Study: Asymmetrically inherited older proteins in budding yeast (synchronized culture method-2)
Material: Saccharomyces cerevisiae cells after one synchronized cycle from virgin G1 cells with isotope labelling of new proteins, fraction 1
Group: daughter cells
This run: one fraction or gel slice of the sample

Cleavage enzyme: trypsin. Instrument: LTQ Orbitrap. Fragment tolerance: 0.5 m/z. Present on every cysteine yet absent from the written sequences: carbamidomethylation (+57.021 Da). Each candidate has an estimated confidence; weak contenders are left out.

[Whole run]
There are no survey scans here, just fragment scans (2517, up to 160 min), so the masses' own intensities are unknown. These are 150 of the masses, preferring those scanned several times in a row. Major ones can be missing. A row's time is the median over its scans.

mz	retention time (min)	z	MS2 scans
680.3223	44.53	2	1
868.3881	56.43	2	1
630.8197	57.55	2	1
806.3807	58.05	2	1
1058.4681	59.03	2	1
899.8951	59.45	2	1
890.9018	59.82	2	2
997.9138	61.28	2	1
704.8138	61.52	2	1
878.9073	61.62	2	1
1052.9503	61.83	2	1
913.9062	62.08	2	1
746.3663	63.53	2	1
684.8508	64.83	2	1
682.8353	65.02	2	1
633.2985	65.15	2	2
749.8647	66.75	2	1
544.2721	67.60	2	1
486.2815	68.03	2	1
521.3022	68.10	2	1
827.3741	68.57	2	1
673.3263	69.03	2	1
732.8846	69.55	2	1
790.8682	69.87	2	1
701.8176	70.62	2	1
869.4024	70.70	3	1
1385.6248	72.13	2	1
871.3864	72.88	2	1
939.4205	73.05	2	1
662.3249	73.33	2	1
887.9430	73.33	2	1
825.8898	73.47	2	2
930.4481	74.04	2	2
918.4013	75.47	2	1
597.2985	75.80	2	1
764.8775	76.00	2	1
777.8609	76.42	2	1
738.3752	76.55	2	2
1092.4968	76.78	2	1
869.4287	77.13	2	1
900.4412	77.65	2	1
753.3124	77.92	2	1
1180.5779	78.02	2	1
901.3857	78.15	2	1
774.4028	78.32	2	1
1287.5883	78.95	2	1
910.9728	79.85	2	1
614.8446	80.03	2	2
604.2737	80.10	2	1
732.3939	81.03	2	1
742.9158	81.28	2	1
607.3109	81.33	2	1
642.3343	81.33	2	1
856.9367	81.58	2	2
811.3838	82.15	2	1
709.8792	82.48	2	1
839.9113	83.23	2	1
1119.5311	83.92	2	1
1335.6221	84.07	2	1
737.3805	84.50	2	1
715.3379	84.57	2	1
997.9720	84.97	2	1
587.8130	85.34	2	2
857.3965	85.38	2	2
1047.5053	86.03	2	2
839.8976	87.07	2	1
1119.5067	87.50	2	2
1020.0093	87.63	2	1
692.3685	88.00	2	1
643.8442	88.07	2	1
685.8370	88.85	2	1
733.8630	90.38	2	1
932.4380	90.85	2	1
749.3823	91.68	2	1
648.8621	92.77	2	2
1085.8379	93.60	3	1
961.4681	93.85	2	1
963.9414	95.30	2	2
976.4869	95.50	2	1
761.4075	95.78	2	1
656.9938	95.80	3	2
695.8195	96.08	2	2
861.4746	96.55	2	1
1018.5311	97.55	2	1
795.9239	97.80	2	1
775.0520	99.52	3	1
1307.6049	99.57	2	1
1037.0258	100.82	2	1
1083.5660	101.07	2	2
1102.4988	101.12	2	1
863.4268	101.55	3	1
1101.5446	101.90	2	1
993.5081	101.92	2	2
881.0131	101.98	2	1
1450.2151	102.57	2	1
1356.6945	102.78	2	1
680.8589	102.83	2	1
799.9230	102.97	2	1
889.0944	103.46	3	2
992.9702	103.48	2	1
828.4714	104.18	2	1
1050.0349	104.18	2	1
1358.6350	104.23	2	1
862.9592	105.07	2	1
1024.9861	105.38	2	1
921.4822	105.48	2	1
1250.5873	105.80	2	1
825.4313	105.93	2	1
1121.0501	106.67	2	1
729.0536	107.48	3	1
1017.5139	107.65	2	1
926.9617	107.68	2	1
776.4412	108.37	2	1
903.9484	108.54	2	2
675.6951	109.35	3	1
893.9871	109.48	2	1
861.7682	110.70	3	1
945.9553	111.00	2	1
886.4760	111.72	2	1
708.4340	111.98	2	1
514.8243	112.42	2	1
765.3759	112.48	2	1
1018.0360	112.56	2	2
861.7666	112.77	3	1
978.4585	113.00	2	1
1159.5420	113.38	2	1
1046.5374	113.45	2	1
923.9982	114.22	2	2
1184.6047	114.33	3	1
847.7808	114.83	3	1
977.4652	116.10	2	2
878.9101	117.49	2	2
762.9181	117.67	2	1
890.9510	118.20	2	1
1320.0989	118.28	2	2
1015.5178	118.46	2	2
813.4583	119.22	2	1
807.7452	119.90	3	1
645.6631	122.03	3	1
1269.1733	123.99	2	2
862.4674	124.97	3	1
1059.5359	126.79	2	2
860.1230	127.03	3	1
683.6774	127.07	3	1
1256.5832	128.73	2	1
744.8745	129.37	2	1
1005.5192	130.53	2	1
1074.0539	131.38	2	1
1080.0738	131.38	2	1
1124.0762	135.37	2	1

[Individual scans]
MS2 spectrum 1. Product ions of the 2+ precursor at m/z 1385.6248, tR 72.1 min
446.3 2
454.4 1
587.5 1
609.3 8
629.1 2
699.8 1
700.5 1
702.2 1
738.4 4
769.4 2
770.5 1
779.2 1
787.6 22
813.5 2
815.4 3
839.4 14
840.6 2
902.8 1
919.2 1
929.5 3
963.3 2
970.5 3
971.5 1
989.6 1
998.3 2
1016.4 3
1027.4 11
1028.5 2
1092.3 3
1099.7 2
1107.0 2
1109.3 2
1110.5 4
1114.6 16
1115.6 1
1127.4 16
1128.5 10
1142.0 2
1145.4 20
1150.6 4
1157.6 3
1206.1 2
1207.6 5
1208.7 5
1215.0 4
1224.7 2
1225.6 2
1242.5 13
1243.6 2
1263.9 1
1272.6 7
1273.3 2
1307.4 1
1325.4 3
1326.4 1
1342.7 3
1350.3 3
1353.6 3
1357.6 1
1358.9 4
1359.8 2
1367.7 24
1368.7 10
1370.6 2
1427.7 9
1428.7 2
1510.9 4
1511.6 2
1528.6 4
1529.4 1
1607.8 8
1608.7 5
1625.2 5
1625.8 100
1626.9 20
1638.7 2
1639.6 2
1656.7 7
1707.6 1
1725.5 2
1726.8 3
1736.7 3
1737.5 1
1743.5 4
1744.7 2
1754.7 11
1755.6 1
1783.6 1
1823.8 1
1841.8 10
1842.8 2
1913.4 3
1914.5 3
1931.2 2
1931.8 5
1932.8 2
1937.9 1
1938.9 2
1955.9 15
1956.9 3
Best candidate: IIDESAADNSEPTGQQSGMTEYVATR, 99%
Protein: Mitogen-activated protein kinase FUS3 (FUS3, P16892)
Interpreted peaks: 1625.8 -> y15; 1145.4 -> b11; 1626.9 -> y15 13C; 1127.4 -> b11-H2O; 1114.6 -> y10; 1955.9 -> y18; 839.4 -> y7; 1242.5 -> b12 or y11; 1027.4 -> y9; 1754.7 -> y16; 1841.8 -> y17; 1427.7 -> y13; 1607.8 -> y15-H2O; 609.3 -> y5; 1272.6 -> y24++; 1656.7 -> b16; 1931.8 -> b19; 738.4 -> y6; 1215.0 -> y23++; 1150.6 -> y22++; 1956.9 -> y18 13C; 1016.4 -> b10; 1353.6 -> y12-NH3; 1726.8 -> b17-NH3; 970.5 -> y8; 929.5 -> b9; 1736.7 -> y16-H2O; 815.4 -> b8; 1107.0 -> y21++; 446.3 -> y4; 1638.7 -> b16-H2O; 1428.7 -> y13 13C; 1370.6 -> y12; 1932.8 -> b19 13C; 1028.5 -> y9 13C; 1842.8 -> y17 13C; 1115.6 -> y10 13C; 971.5 -> y8 13C; 1737.5 -> y16-H2O 13C; 1755.6 -> y16 13C

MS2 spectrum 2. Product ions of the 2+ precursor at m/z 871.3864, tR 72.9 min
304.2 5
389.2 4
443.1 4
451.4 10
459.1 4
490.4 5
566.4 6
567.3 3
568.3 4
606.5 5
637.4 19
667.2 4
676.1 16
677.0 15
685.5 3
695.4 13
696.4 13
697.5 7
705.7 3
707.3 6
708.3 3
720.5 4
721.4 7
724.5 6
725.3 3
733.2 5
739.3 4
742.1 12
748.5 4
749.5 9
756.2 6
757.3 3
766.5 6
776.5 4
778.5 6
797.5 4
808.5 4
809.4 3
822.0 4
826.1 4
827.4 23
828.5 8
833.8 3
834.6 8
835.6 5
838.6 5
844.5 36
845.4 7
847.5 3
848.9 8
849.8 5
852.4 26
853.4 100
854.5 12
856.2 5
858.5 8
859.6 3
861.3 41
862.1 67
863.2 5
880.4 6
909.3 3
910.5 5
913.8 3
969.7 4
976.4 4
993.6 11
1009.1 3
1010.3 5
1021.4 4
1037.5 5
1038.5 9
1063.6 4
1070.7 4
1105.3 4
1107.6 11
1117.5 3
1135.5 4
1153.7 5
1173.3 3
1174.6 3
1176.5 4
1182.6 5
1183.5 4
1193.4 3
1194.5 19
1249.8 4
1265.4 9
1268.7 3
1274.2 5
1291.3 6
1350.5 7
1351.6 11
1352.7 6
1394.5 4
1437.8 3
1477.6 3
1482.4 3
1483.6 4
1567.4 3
Best candidate: EFAEASNINEGEFER, 99%
Protein: Peroxisomal membrane protein PEX30 (PEX30, Q06169)
Interpreted peaks: 862.1 -> parent-H2O++; 844.5 -> b8-H2O; 1194.5 -> y10; 637.4 -> y5; 993.6 -> y8; 1107.6 -> y9; 451.4 -> y3; 1265.4 -> y11; 749.5 -> b7; 834.6 -> a8; 766.5 -> y6; 880.4 -> y7; 304.2 -> y2; 748.5 -> y6-H2O; 459.1 -> b4-H2O; 1176.5 -> y10-H2O

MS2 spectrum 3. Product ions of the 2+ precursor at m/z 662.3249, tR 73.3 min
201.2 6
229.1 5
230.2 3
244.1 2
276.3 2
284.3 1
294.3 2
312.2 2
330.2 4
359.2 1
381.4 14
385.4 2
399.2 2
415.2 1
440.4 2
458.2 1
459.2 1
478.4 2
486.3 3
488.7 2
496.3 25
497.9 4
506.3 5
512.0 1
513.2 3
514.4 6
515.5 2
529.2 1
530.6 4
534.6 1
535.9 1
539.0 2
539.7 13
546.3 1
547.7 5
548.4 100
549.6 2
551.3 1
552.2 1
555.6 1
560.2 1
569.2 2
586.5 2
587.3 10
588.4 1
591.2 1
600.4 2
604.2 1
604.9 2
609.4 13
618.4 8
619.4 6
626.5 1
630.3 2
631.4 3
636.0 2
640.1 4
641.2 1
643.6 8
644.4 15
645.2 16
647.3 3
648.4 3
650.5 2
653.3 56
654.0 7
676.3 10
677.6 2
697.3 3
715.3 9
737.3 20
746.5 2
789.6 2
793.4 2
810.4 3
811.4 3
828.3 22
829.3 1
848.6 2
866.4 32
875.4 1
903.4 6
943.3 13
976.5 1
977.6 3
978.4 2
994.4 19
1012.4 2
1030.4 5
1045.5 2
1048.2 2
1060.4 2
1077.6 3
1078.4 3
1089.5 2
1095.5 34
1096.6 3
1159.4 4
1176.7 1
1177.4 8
Best candidate: DITQEQIDSFK, 99%
Protein: Mevalonate kinase (ERG12, P07277)
Interpreted peaks: 548.4 -> y9++; 653.3 -> parent-H2O++; 1095.5 -> y9; 866.4 -> y7; 496.3 -> y4; 828.3 -> b7; 737.3 -> y6; 994.4 -> y8; 381.4 -> y3; 609.4 -> y5; 587.3 -> b5; 715.3 -> b6; 1177.4 -> b10; 201.2 -> a2; 229.1 -> b2; 1030.4 -> b9; 497.9 -> y8++; 330.2 -> b3; 1159.4 -> b10-H2O; 697.3 -> b6-H2O; 1078.4 -> y9-NH3; 810.4 -> b7-H2O; 1096.6 -> y9 13C; 1077.6 -> y9-H2O; 604.9 -> y10++; 569.2 -> b5-H2O; 294.3 -> y2; 588.4 -> b5 13C; 829.3 -> b7 13C

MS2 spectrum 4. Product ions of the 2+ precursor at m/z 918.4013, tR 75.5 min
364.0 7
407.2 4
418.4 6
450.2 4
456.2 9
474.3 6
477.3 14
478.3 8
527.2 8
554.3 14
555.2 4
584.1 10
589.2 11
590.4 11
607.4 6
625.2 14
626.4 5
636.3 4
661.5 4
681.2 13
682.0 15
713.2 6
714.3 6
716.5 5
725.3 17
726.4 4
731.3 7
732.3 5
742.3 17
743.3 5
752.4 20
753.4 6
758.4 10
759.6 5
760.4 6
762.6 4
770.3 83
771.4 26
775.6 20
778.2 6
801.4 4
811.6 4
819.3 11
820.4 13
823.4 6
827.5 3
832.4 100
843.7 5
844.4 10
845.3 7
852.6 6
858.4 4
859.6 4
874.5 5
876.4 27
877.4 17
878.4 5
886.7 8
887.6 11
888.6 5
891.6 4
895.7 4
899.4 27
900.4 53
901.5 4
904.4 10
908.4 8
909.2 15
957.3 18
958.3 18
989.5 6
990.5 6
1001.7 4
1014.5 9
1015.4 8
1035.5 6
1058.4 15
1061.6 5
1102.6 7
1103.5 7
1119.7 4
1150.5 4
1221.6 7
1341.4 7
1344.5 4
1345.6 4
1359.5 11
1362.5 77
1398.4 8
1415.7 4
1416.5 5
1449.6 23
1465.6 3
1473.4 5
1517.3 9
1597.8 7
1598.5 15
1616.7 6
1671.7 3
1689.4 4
Best candidate: GDLTSPDDMENAINESK, 99%
Protein: Sterol-4-alpha-carboxylate 3-dehydrogenase ERG26, decarboxylating (ERG26, P53199)
Interpreted peaks: 832.4 -> y15++; 1362.5 -> y12; 1449.6 -> y13; 775.6 -> y7 or y14++; 725.3 -> y13++; 909.2 -> parent-H2O++; 682.0 -> y12++; 477.3 -> y4; 1359.5 -> b13; 590.4 -> y5; 904.4 -> y8; 758.4 -> y7-NH3; 456.2 -> b5-H2O; 1341.4 -> b13-H2O; 474.3 -> b5; 1035.5 -> y9; 759.6 -> y7-NH3 13C; 1345.6 -> y12-NH3; 661.5 -> y6; 801.4 -> b8; 1150.5 -> y10; 1344.5 -> y12-H2O; 1671.7 -> b16-H2O

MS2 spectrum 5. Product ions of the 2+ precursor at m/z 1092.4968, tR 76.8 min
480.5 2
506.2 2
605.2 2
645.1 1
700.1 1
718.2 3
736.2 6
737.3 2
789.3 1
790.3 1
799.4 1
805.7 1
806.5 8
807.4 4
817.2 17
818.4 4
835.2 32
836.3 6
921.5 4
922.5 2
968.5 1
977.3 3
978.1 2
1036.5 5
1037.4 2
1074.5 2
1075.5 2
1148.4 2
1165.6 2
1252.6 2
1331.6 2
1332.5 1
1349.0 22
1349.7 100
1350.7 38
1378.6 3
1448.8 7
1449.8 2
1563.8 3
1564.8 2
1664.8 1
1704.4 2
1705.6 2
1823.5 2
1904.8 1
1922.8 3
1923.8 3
Best candidate: MVCETDVPSEDDPTQLVSR(+6), 99%
Protein: DNA-directed RNA polymerase II subunit RPB1 (RPO21, P04050)
Interpreted peaks: 1349.7 -> y12; 1350.7 -> y12 13C; 835.2 -> b7; 817.2 -> b7-H2O; 806.5 -> y7; 1448.8 -> y13; 736.2 -> b6; 836.3 -> b7 13C; 1036.5 -> y9; 921.5 -> y8; 1378.6 -> b12; 977.3 -> y17++; 718.2 -> b6-H2O; 1563.8 -> y14; 1449.8 -> y13 13C; 1331.6 -> y12-H2O; 1037.4 -> y9 13C; 1564.8 -> y14 13C; 922.5 -> y8 13C; 737.3 -> b6 13C; 1332.5 -> y12-H2O 13C

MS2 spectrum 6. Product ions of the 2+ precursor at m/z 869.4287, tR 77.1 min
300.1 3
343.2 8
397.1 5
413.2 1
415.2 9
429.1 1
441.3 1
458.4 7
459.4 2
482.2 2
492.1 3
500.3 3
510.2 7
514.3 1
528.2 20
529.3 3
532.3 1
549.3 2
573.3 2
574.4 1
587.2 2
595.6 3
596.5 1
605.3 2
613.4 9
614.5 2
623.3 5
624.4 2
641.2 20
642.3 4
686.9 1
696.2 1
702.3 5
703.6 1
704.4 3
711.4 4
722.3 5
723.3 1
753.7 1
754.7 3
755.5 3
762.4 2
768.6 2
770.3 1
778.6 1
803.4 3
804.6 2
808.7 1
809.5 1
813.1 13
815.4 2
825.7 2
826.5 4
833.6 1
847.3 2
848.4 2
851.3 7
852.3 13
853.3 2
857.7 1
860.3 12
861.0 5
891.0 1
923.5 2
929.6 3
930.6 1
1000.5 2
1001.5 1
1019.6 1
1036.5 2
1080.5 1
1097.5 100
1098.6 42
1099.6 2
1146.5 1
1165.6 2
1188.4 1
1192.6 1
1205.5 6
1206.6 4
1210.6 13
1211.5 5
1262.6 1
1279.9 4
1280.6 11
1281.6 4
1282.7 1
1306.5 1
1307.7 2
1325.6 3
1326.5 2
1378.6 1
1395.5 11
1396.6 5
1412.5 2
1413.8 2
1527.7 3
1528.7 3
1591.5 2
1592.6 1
Best candidate: IPDSDIPANIEDDPVK, 99%
Protein: Protein INO2 (INO2, P26798)
Interpreted peaks: 1097.5 -> y10; 1098.6 -> y10 13C; 641.2 -> b6; 528.2 -> b5; 813.1 -> y15++; 1210.6 -> y11; 860.3 -> parent-H2O++; 1395.5 -> b13; 1280.6 -> b12; 613.4 -> a6; 343.2 -> y3; 510.2 -> b5-H2O; 458.4 -> y4; 1396.6 -> b13 13C; 623.3 -> b6-H2O; 702.3 -> y6; 1211.5 -> y11 13C; 642.3 -> b6 13C; 1281.6 -> b12 13C; 1527.7 -> y14; 500.3 -> a5; 529.3 -> b5 13C; 1528.7 -> y14 13C; 1325.6 -> y12; 1307.7 -> y12-H2O; 1000.5 -> y9; 815.4 -> y7; 1326.5 -> y12 13C; 624.4 -> b6-H2O 13C; 459.4 -> y4 13C; 1001.5 -> y9 13C

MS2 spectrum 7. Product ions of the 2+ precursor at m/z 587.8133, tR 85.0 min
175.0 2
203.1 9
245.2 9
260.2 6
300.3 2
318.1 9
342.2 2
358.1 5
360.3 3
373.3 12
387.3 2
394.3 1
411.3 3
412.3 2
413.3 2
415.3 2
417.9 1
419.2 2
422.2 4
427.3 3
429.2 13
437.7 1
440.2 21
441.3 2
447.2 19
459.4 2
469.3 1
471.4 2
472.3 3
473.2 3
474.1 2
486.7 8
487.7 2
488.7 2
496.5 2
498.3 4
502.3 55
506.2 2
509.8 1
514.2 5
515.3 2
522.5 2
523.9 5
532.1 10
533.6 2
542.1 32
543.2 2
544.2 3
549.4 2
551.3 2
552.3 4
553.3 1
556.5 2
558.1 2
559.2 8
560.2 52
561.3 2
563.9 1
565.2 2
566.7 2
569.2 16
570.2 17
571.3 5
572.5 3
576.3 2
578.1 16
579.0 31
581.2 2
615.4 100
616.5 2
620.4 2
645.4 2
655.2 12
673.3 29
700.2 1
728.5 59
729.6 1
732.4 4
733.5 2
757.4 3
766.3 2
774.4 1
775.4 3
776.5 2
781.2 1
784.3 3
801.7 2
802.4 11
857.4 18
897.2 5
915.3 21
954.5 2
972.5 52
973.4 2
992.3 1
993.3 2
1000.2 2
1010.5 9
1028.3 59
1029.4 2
Best candidate: SDDEIIEIIK, 99%
Protein: S-adenosylmethionine synthase 2 (SAM2, P19358)
Interpreted peaks: 615.4 -> y5; 728.5 -> y6; 502.3 -> y4; 972.5 -> y8; 560.2 -> b5; 579.0 -> parent-H2O++; 673.3 -> b6; 915.3 -> b8; 447.2 -> b4; 857.4 -> y7; 429.2 -> b4-H2O; 373.3 -> y3; 802.4 -> b7; 318.1 -> b3; 1010.5 -> b9-H2O; 203.1 -> b2; 486.7 -> y8++; 260.2 -> y2; 784.3 -> b7-H2O; 954.5 -> y8-H2O; 175.0 -> a2; 973.4 -> y8 13C; 561.3 -> b5 13C; 616.5 -> y5 13C; 729.6 -> y6 13C

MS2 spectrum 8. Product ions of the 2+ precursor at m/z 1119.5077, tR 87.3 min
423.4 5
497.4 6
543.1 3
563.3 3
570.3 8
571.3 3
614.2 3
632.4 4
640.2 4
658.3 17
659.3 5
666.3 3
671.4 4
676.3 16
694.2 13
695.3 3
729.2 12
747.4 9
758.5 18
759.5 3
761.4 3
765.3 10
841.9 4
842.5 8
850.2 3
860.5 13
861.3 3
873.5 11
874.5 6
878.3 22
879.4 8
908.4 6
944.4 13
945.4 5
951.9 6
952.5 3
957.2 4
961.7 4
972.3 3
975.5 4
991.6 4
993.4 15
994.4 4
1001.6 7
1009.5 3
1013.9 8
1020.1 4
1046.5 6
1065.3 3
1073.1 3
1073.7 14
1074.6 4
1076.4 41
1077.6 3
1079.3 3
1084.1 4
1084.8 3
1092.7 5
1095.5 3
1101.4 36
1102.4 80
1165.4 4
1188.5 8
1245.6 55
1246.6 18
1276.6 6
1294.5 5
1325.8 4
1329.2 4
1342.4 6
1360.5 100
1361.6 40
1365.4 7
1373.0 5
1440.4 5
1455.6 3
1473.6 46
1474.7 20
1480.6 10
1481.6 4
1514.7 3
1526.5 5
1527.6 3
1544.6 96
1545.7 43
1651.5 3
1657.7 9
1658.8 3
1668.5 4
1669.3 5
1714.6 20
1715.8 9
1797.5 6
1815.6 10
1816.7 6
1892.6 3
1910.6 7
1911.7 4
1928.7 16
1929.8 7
Best candidate: GYDSTGIAIDGDEADSTFIYK, 99%
Protein: Glutamine--fructose-6-phosphate aminotransferase [isomerizing] (GFA1, P14742)
Interpreted peaks: 1360.5 -> y12; 1544.6 -> y14; 1245.6 -> y11; 1473.6 -> y13; 1545.7 -> y14 13C; 1361.6 -> y12 13C; 878.3 -> b9; 1714.6 -> y16; 1474.7 -> y13 13C; 1246.6 -> y11 13C; 758.5 -> y6; 1928.7 -> b19; 676.3 -> b7-H2O; 993.4 -> b10; 1073.7 -> y9; 944.4 -> y8; 860.5 -> b9-H2O; 694.2 -> b7; 873.5 -> y7; 1815.6 -> b18; 1480.6 -> b15; 765.3 -> b8; 1657.7 -> y15; 747.4 -> b8-H2O; 1715.8 -> y16 13C; 570.3 -> y4; 879.4 -> b9 13C; 1188.5 -> y10; 1365.4 -> b14; 1929.8 -> b19 13C; 1910.6 -> b19-H2O; 874.5 -> y7 13C; 951.9 -> y18++; 1342.4 -> y12-H2O; 1816.7 -> b18 13C; 945.4 -> y8 13C; 1294.5 -> b13; 994.4 -> b10 13C; 1911.7 -> b19-H2O 13C; 1074.6 -> y9 13C; 1481.6 -> b15 13C; 671.4 -> y5; 1165.4 -> b12; 759.5 -> y6 13C; 1658.8 -> y15 13C; 666.3 -> a7; 1009.5 -> y19++; 695.3 -> b7 13C; 571.3 -> y4 13C; 850.2 -> a9; 563.3 -> b6-H2O; 1455.6 -> y13-H2O

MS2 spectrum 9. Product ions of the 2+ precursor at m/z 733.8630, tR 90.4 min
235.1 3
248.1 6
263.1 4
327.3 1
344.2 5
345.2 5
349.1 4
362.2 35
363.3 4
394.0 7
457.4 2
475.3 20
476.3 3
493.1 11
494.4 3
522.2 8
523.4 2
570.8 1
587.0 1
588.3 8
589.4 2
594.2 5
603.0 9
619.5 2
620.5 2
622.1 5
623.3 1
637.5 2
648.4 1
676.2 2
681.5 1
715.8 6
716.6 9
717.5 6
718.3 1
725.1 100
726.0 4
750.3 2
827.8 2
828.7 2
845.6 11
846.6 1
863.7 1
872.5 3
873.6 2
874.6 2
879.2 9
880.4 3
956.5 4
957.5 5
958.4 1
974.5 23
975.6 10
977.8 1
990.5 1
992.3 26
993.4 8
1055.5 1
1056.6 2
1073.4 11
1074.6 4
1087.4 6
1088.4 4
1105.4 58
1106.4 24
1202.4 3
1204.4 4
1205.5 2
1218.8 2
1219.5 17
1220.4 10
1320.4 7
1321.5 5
Best candidate: DFMVEQELLNTK, 99%
Protein: Hexokinase-1 (HXK1, P04806)
Interpreted peaks: 725.1 -> parent-H2O++; 1105.4 -> b9; 362.2 -> y3; 992.3 -> b8; 1106.4 -> b9 13C; 974.5 -> y8; 475.3 -> y4; 1219.5 -> b10; 493.1 -> b4; 845.6 -> y7; 1073.4 -> y9; 1220.4 -> b10 13C; 975.6 -> y8 13C; 879.2 -> b7; 603.0 -> y10++; 993.4 -> b8 13C; 588.3 -> y5; 1320.4 -> b11; 394.0 -> b3; 248.1 -> y2; 1087.4 -> b9-H2O; 345.2 -> y3-NH3; 622.1 -> b5; 957.5 -> y8-NH3; 344.2 -> y3-H2O; 594.2 -> a5; 1321.5 -> b11 13C; 1074.6 -> y9 13C; 263.1 -> b2; 956.5 -> y8-H2O; 1204.4 -> y10; 363.3 -> y3 13C; 476.3 -> y4 13C; 235.1 -> a2; 880.4 -> b7 13C; 1202.4 -> b10-NH3; 750.3 -> b6; 589.4 -> y5 13C; 1205.5 -> y10 13C; 846.6 -> y7 13C; 958.4 -> y8-NH3 13C; 623.3 -> b5 13C

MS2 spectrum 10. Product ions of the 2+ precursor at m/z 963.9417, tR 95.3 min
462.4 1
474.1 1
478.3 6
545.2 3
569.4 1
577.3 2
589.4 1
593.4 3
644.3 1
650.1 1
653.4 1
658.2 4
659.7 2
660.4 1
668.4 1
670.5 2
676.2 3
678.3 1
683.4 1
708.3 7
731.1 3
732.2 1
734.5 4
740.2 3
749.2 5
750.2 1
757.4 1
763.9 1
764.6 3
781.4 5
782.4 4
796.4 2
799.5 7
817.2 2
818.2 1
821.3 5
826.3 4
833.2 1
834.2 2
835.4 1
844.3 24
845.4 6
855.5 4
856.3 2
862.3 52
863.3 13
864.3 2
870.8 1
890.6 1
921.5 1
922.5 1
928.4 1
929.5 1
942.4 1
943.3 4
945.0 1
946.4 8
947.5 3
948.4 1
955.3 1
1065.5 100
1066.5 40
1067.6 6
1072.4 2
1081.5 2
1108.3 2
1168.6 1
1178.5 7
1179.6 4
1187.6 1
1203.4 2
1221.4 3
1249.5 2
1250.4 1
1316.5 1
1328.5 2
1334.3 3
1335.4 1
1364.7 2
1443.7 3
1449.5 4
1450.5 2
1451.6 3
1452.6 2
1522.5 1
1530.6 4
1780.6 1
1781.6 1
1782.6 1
Best candidate: ADSMASDAIPIDFDPYAK, 99%
Protein: Coatomer subunit alpha (COP1, P53622)
Interpreted peaks: 1065.5 -> y9; 862.3 -> b9; 1066.5 -> y9 13C; 844.3 -> b9-H2O; 863.3 -> b9 13C; 1178.5 -> y10; 845.4 -> b9-H2O 13C; 478.3 -> y4; 749.2 -> b8; 1449.5 -> b14; 1179.6 -> y10 13C; 855.5 -> y7; 731.1 -> b8-H2O; 1451.6 -> y13; 740.2 -> y6; 593.4 -> y5; 545.2 -> b6-H2O; 1072.4 -> b11; 856.3 -> y7 13C; 1249.5 -> y11; 1452.6 -> y13 13C; 1450.5 -> b14 13C; 732.2 -> b8-H2O 13C; 1250.4 -> y11 13C; 750.2 -> b8 13C

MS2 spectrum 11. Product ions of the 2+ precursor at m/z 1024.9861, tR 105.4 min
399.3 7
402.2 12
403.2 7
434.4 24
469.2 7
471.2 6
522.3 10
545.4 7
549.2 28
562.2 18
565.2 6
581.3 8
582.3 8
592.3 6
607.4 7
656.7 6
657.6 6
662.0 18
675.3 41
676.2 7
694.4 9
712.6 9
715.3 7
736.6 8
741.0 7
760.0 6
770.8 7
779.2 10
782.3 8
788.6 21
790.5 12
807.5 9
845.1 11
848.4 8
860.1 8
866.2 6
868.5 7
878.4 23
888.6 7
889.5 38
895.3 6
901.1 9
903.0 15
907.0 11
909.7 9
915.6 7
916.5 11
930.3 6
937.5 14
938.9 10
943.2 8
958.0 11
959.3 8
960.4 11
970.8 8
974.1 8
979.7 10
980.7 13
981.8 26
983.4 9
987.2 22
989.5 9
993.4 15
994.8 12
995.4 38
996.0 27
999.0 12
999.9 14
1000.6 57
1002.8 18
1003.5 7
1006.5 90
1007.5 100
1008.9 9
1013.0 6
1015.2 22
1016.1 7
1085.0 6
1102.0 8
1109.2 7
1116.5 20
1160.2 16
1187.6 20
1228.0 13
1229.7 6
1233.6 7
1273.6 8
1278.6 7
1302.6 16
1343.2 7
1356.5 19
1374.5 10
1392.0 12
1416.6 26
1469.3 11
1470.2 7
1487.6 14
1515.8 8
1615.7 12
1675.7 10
Best candidate: LMECVNDAVQTLLQGDDK, 99%
Protein: Chromatin structure-remodeling complex protein RSC8 (RSC8, P43609)
Interpreted peaks: 675.3 -> y6; 889.5 -> y8; 1416.6 -> y13; 788.6 -> y7; 1116.5 -> y10; 1187.6 -> y11; 1356.5 -> b12-H2O; 562.2 -> y5; 1302.6 -> y12; 903.0 -> y16++; 1487.6 -> b13; 1615.7 -> b14; 916.5 -> b8-NH3; 1374.5 -> b12; 1675.7 -> y15; 1515.8 -> y14; 1233.6 -> a11; 676.2 -> y6 13C

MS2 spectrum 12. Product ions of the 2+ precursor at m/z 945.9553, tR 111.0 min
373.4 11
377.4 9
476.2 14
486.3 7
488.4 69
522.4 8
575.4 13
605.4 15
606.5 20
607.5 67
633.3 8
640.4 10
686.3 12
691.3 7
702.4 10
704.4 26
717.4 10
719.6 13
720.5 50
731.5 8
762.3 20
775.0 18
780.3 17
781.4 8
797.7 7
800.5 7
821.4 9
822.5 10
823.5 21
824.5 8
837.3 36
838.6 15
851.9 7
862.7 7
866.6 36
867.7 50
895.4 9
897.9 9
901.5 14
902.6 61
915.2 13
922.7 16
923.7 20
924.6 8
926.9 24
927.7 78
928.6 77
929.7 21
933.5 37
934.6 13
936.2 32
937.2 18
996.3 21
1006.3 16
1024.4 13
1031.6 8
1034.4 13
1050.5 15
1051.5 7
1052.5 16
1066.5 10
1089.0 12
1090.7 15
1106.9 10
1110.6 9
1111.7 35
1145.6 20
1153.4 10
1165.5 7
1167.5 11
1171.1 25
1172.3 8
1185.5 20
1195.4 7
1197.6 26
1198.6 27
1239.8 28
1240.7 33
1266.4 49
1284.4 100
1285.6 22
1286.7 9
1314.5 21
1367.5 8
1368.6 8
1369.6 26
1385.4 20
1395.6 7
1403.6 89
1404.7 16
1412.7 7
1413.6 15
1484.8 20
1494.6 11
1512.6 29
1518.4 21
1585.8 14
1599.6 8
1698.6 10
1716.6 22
Best candidate: ASFTDEEDEFILDVVR(+6), 99%
Protein: DNA-binding protein RAP1 (RAP1, P11938)
Interpreted peaks: 1284.4 -> b11; 607.5 -> y5; 720.5 -> y6; 867.7 -> y7; 1111.7 -> y9; 1240.7 -> y10; 1512.6 -> b13; 1369.6 -> y11; 1285.6 -> b11 13C; 1484.8 -> y12; 762.3 -> b7-H2O; 780.3 -> b7; 1006.3 -> b9-H2O; 1585.8 -> y13; 1024.4 -> b9; 1494.6 -> b13-H2O; 1153.4 -> b10-H2O; 895.4 -> b8; 633.3 -> b6-H2O; 781.4 -> b7 13C; 522.4 -> b5

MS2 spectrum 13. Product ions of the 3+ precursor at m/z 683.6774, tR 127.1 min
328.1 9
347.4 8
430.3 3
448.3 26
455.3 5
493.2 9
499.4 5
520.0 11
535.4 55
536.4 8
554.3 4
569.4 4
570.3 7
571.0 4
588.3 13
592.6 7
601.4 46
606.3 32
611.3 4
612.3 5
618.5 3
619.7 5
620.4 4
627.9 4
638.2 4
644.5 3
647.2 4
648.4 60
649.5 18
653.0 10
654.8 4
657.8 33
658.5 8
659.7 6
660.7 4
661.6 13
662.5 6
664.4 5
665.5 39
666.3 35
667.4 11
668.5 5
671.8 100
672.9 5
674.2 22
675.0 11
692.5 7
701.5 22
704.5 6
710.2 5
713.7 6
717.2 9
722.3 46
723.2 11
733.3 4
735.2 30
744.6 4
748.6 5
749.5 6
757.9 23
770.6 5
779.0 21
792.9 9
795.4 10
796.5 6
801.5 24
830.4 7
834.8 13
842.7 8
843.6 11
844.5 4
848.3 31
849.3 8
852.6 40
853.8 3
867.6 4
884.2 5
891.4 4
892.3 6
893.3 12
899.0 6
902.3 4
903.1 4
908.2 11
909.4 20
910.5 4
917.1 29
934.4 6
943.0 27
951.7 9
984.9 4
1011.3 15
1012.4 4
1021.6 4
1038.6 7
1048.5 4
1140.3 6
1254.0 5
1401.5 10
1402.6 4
Best candidate: DTEFIELYENFLSTTVK, 90%
Protein: ATP-dependent 6-phosphofructokinase subunit alpha (PFK1, P16861)
Interpreted peaks: 648.4 -> y6; 535.4 -> y5; 722.3 -> y12++; 601.4 -> y10++; 852.6 -> y14++; 657.8 -> y11++; 606.3 -> b5; 848.3 -> b7; 735.2 -> b6; 917.1 -> y15++; 943.0 -> b16-H2O++; 448.3 -> y4; 801.5 -> b13++; 757.9 -> b12++; 701.5 -> b11++; 779.0 -> y13++; 909.4 -> y8; 649.5 -> y6 13C; 1011.3 -> b8; 588.3 -> b5-H2O; 893.3 -> b15-H2O++; 843.6 -> y14-H2O++ or b14-NH3++; 520.0 -> y9++; 795.4 -> y7; 1401.5 -> b11; 717.2 -> b6-H2O; 951.7 -> b16++; 328.1 -> b3-H2O; 493.2 -> b4; 849.3 -> b7 13C; 536.4 -> y5 13C; 830.4 -> b7-H2O; 1038.6 -> y9; 796.5 -> y7 13C; 455.3 -> y8++; 1402.6 -> b11 13C; 627.9 -> b10++; 910.5 -> y8 13C; 1012.4 -> b8 13C; 430.3 -> y4-H2O

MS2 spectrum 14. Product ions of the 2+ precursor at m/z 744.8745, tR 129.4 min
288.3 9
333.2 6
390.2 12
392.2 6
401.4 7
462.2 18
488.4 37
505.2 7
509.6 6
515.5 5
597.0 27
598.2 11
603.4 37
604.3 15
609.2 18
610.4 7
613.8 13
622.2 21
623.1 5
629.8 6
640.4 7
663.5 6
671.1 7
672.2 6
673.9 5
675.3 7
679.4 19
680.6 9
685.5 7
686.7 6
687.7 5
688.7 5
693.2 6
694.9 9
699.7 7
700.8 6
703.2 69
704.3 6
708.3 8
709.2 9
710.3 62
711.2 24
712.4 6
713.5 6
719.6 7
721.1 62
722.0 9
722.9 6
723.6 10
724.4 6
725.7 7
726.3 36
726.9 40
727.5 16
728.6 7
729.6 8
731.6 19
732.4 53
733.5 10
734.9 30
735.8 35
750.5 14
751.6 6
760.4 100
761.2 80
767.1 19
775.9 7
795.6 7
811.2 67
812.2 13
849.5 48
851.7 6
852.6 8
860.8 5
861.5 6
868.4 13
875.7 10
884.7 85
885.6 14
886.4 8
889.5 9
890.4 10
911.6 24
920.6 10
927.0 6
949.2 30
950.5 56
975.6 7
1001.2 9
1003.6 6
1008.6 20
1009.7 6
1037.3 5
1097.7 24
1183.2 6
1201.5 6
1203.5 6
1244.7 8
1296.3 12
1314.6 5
Best candidate: EDFFTVFDSLLR, 99%
Protein: Poly(A) polymerase (PAP1, P29468)
Interpreted peaks: 950.5 -> y8; 849.5 -> y7; 603.4 -> y5; 488.4 -> y4; 735.8 -> parent-H2O++; 1097.7 -> y9; 604.3 -> y5 13C; 750.5 -> y6; 868.4 -> b7-H2O; 288.3 -> y2; 886.4 -> b7; 1244.7 -> y10; 640.4 -> b5; 401.4 -> y3; 392.2 -> b3; 1201.5 -> b10; 751.6 -> y6 13C; 1314.6 -> b11

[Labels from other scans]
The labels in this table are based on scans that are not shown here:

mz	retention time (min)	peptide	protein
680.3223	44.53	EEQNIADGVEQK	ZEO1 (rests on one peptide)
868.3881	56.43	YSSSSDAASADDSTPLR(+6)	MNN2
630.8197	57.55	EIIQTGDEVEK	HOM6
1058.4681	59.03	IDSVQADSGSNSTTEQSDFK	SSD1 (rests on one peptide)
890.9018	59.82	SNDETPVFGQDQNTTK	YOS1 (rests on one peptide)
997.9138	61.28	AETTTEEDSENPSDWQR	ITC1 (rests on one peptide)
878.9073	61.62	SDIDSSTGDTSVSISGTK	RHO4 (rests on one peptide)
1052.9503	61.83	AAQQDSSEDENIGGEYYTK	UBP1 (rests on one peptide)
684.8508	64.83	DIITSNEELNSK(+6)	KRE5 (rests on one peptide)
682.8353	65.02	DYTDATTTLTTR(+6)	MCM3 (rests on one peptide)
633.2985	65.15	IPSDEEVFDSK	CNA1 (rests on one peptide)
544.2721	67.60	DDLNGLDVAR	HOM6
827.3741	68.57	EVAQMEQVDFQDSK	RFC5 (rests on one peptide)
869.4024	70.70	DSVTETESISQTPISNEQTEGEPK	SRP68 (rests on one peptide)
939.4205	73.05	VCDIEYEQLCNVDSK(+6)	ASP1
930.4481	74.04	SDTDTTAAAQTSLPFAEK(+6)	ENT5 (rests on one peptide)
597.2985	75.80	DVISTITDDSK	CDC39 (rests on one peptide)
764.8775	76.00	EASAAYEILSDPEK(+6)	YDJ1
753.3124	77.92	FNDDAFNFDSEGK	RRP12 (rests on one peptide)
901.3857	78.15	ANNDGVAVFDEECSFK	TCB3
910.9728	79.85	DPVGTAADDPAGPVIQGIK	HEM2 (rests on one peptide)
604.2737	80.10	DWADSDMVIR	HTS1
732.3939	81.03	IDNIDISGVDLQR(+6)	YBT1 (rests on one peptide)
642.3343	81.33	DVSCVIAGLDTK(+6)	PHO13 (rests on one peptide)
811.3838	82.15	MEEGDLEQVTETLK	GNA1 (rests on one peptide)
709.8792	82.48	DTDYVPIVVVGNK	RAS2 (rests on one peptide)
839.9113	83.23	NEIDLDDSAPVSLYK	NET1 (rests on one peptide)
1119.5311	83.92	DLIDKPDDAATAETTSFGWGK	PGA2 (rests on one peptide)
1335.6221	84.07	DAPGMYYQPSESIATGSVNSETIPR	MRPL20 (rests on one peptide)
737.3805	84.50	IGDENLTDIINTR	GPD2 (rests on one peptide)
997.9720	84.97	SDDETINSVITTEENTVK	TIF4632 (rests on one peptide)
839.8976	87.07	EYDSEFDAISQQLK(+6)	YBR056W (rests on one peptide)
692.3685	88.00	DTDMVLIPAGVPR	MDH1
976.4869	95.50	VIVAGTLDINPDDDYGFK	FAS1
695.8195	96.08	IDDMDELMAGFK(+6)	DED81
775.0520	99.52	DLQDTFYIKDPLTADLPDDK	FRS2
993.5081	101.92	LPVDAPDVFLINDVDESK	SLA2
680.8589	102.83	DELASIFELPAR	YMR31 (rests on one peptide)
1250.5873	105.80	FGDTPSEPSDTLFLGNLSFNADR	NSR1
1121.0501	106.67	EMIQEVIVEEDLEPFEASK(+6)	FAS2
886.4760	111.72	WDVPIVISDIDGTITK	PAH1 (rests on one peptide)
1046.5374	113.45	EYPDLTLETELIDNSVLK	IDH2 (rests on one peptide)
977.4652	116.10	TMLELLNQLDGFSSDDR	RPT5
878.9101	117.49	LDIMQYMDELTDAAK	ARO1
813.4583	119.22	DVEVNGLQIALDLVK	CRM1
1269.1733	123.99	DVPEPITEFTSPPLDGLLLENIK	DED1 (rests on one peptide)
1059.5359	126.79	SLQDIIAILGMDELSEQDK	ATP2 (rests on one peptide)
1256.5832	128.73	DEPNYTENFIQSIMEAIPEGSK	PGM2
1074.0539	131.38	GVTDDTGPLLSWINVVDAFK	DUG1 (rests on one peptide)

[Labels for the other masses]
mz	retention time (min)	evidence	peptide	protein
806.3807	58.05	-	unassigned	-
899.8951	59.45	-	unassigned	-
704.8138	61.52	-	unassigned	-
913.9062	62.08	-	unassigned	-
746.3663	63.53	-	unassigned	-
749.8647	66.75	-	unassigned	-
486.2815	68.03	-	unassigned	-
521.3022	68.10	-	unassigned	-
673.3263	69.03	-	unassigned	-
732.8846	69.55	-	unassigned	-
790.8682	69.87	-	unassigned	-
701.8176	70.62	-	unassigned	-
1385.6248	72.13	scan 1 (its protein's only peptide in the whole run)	IIDESAADNSEPTGQQSGMTEYVATR	FUS3 (rests on one peptide)
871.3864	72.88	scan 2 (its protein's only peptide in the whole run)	EFAEASNINEGEFER	PEX30 (rests on one peptide)
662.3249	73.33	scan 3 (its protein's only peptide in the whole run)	DITQEQIDSFK	ERG12 (rests on one peptide)
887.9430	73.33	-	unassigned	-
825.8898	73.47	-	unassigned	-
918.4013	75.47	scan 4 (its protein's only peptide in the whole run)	GDLTSPDDMENAINESK	ERG26 (rests on one peptide)
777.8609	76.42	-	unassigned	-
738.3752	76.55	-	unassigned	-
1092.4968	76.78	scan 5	MVCETDVPSEDDPTQLVSR(+6)	RPO21
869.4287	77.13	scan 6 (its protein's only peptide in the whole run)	IPDSDIPANIEDDPVK	INO2 (rests on one peptide)
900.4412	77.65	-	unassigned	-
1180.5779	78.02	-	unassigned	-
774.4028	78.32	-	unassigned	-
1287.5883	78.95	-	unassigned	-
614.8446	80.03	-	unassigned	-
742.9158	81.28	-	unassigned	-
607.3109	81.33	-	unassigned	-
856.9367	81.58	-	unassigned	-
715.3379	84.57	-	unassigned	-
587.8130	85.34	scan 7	SDDEIIEIIK	SAM2
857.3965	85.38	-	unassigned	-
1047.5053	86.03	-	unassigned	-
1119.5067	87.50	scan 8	GYDSTGIAIDGDEADSTFIYK	GFA1
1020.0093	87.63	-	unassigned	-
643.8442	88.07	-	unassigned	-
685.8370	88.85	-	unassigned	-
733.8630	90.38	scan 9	DFMVEQELLNTK	HXK1
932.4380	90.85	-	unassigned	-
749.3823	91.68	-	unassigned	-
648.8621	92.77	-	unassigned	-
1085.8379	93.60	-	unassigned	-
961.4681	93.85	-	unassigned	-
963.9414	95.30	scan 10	ADSMASDAIPIDFDPYAK	COP1
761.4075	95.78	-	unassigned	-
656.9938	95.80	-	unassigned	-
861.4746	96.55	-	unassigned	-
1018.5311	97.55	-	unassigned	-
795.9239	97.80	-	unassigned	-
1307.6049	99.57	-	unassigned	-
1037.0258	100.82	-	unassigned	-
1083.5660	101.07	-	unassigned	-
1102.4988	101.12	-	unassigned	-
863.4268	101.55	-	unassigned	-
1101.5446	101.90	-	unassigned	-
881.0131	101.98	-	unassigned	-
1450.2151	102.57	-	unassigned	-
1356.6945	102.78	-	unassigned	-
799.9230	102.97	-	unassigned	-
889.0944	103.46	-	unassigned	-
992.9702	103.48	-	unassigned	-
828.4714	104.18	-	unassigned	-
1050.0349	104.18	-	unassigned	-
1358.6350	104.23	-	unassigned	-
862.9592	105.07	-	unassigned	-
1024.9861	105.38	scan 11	LMECVNDAVQTLLQGDDK	RSC8
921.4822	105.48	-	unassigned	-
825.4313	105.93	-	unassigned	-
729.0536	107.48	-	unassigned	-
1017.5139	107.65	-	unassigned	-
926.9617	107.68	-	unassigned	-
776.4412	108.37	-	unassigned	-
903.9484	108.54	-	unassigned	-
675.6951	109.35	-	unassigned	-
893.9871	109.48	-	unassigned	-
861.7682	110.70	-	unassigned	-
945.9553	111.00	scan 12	ASFTDEEDEFILDVVR(+6)	RAP1
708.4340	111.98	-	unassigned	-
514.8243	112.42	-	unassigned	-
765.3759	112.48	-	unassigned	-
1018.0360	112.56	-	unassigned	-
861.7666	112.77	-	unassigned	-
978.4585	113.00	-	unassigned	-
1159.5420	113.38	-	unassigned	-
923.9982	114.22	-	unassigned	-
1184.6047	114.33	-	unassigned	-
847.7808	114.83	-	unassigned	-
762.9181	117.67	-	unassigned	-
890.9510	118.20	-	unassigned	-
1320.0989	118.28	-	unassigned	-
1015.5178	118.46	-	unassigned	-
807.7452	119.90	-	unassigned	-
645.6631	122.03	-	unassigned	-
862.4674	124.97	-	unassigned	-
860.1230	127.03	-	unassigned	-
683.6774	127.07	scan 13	DTEFIELYENFLSTTVK	PFK1
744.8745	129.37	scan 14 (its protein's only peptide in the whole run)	EDFFTVFDSLLR	PAP1 (rests on one peptide)
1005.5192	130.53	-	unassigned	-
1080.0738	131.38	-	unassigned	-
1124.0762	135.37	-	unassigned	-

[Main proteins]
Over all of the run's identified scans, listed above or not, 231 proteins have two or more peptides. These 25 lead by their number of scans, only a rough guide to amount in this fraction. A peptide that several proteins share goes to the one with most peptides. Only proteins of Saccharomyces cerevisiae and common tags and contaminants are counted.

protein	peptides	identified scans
Enolase 2 (ENO2, P00925)	5	47
Pyruvate kinase 1 (CDC19, P00549)	5	25
Elongation factor 2 (EFT1, P32324)	9	22
Large ribosomal subunit protein uL3 (RPL3, P14126)	3	18
Glyceraldehyde-3-phosphate dehydrogenase 3 (TDH3, P00359)	2	14
Ribosome-associated molecular chaperone SSB2 (SSB2, P40150) (or a close relative)	8	12
Keratin, type I cytoskeletal 10 (KRT10, P13645, Homo sapiens), a common contaminant	4	12
Phosphoglycerate kinase (PGK1, P00560)	5	11
ATP-dependent molecular chaperone HSC82 (HSC82, P15108)	8	10
Fatty acid synthase subunit beta (FAS1, P07149)	8	10
Fatty acid synthase subunit alpha (FAS2, P19097)	8	9
Glycine--tRNA ligase 1, mitochondrial (GRS1, P38088)	6	8
Asparagine--tRNA ligase, cytoplasmic (DED81, P38707)	5	8
Glycogen phosphorylase (GPH1, P06738)	7	7
Coatomer subunit beta' (SEC27, P41811)	6	7
Heat shock protein SSA1 (SSA1, P10591)	5	7
Multifunctional protein URA2 (URA2, P07259)	6	6
Acetyl-CoA carboxylase (ACC1, Q00955)	4	6
Stress protein DDR48 (DDR48, P18899)	4	6
Transcription elongation factor SPT5 (SPT5, P27692)	4	6
Import motor subunit, mitochondrial (SSC1, P0CS90)	4	6
Malate dehydrogenase, mitochondrial (MDH1, P17505)	5	5
Isoleucine--tRNA ligase, cytoplasmic (ILS1, P09436)	5	5
Obg-like ATPase 1 (OLA1, P38219)	4	5
Tricalbin-3 (TCB3, Q03640)	4	5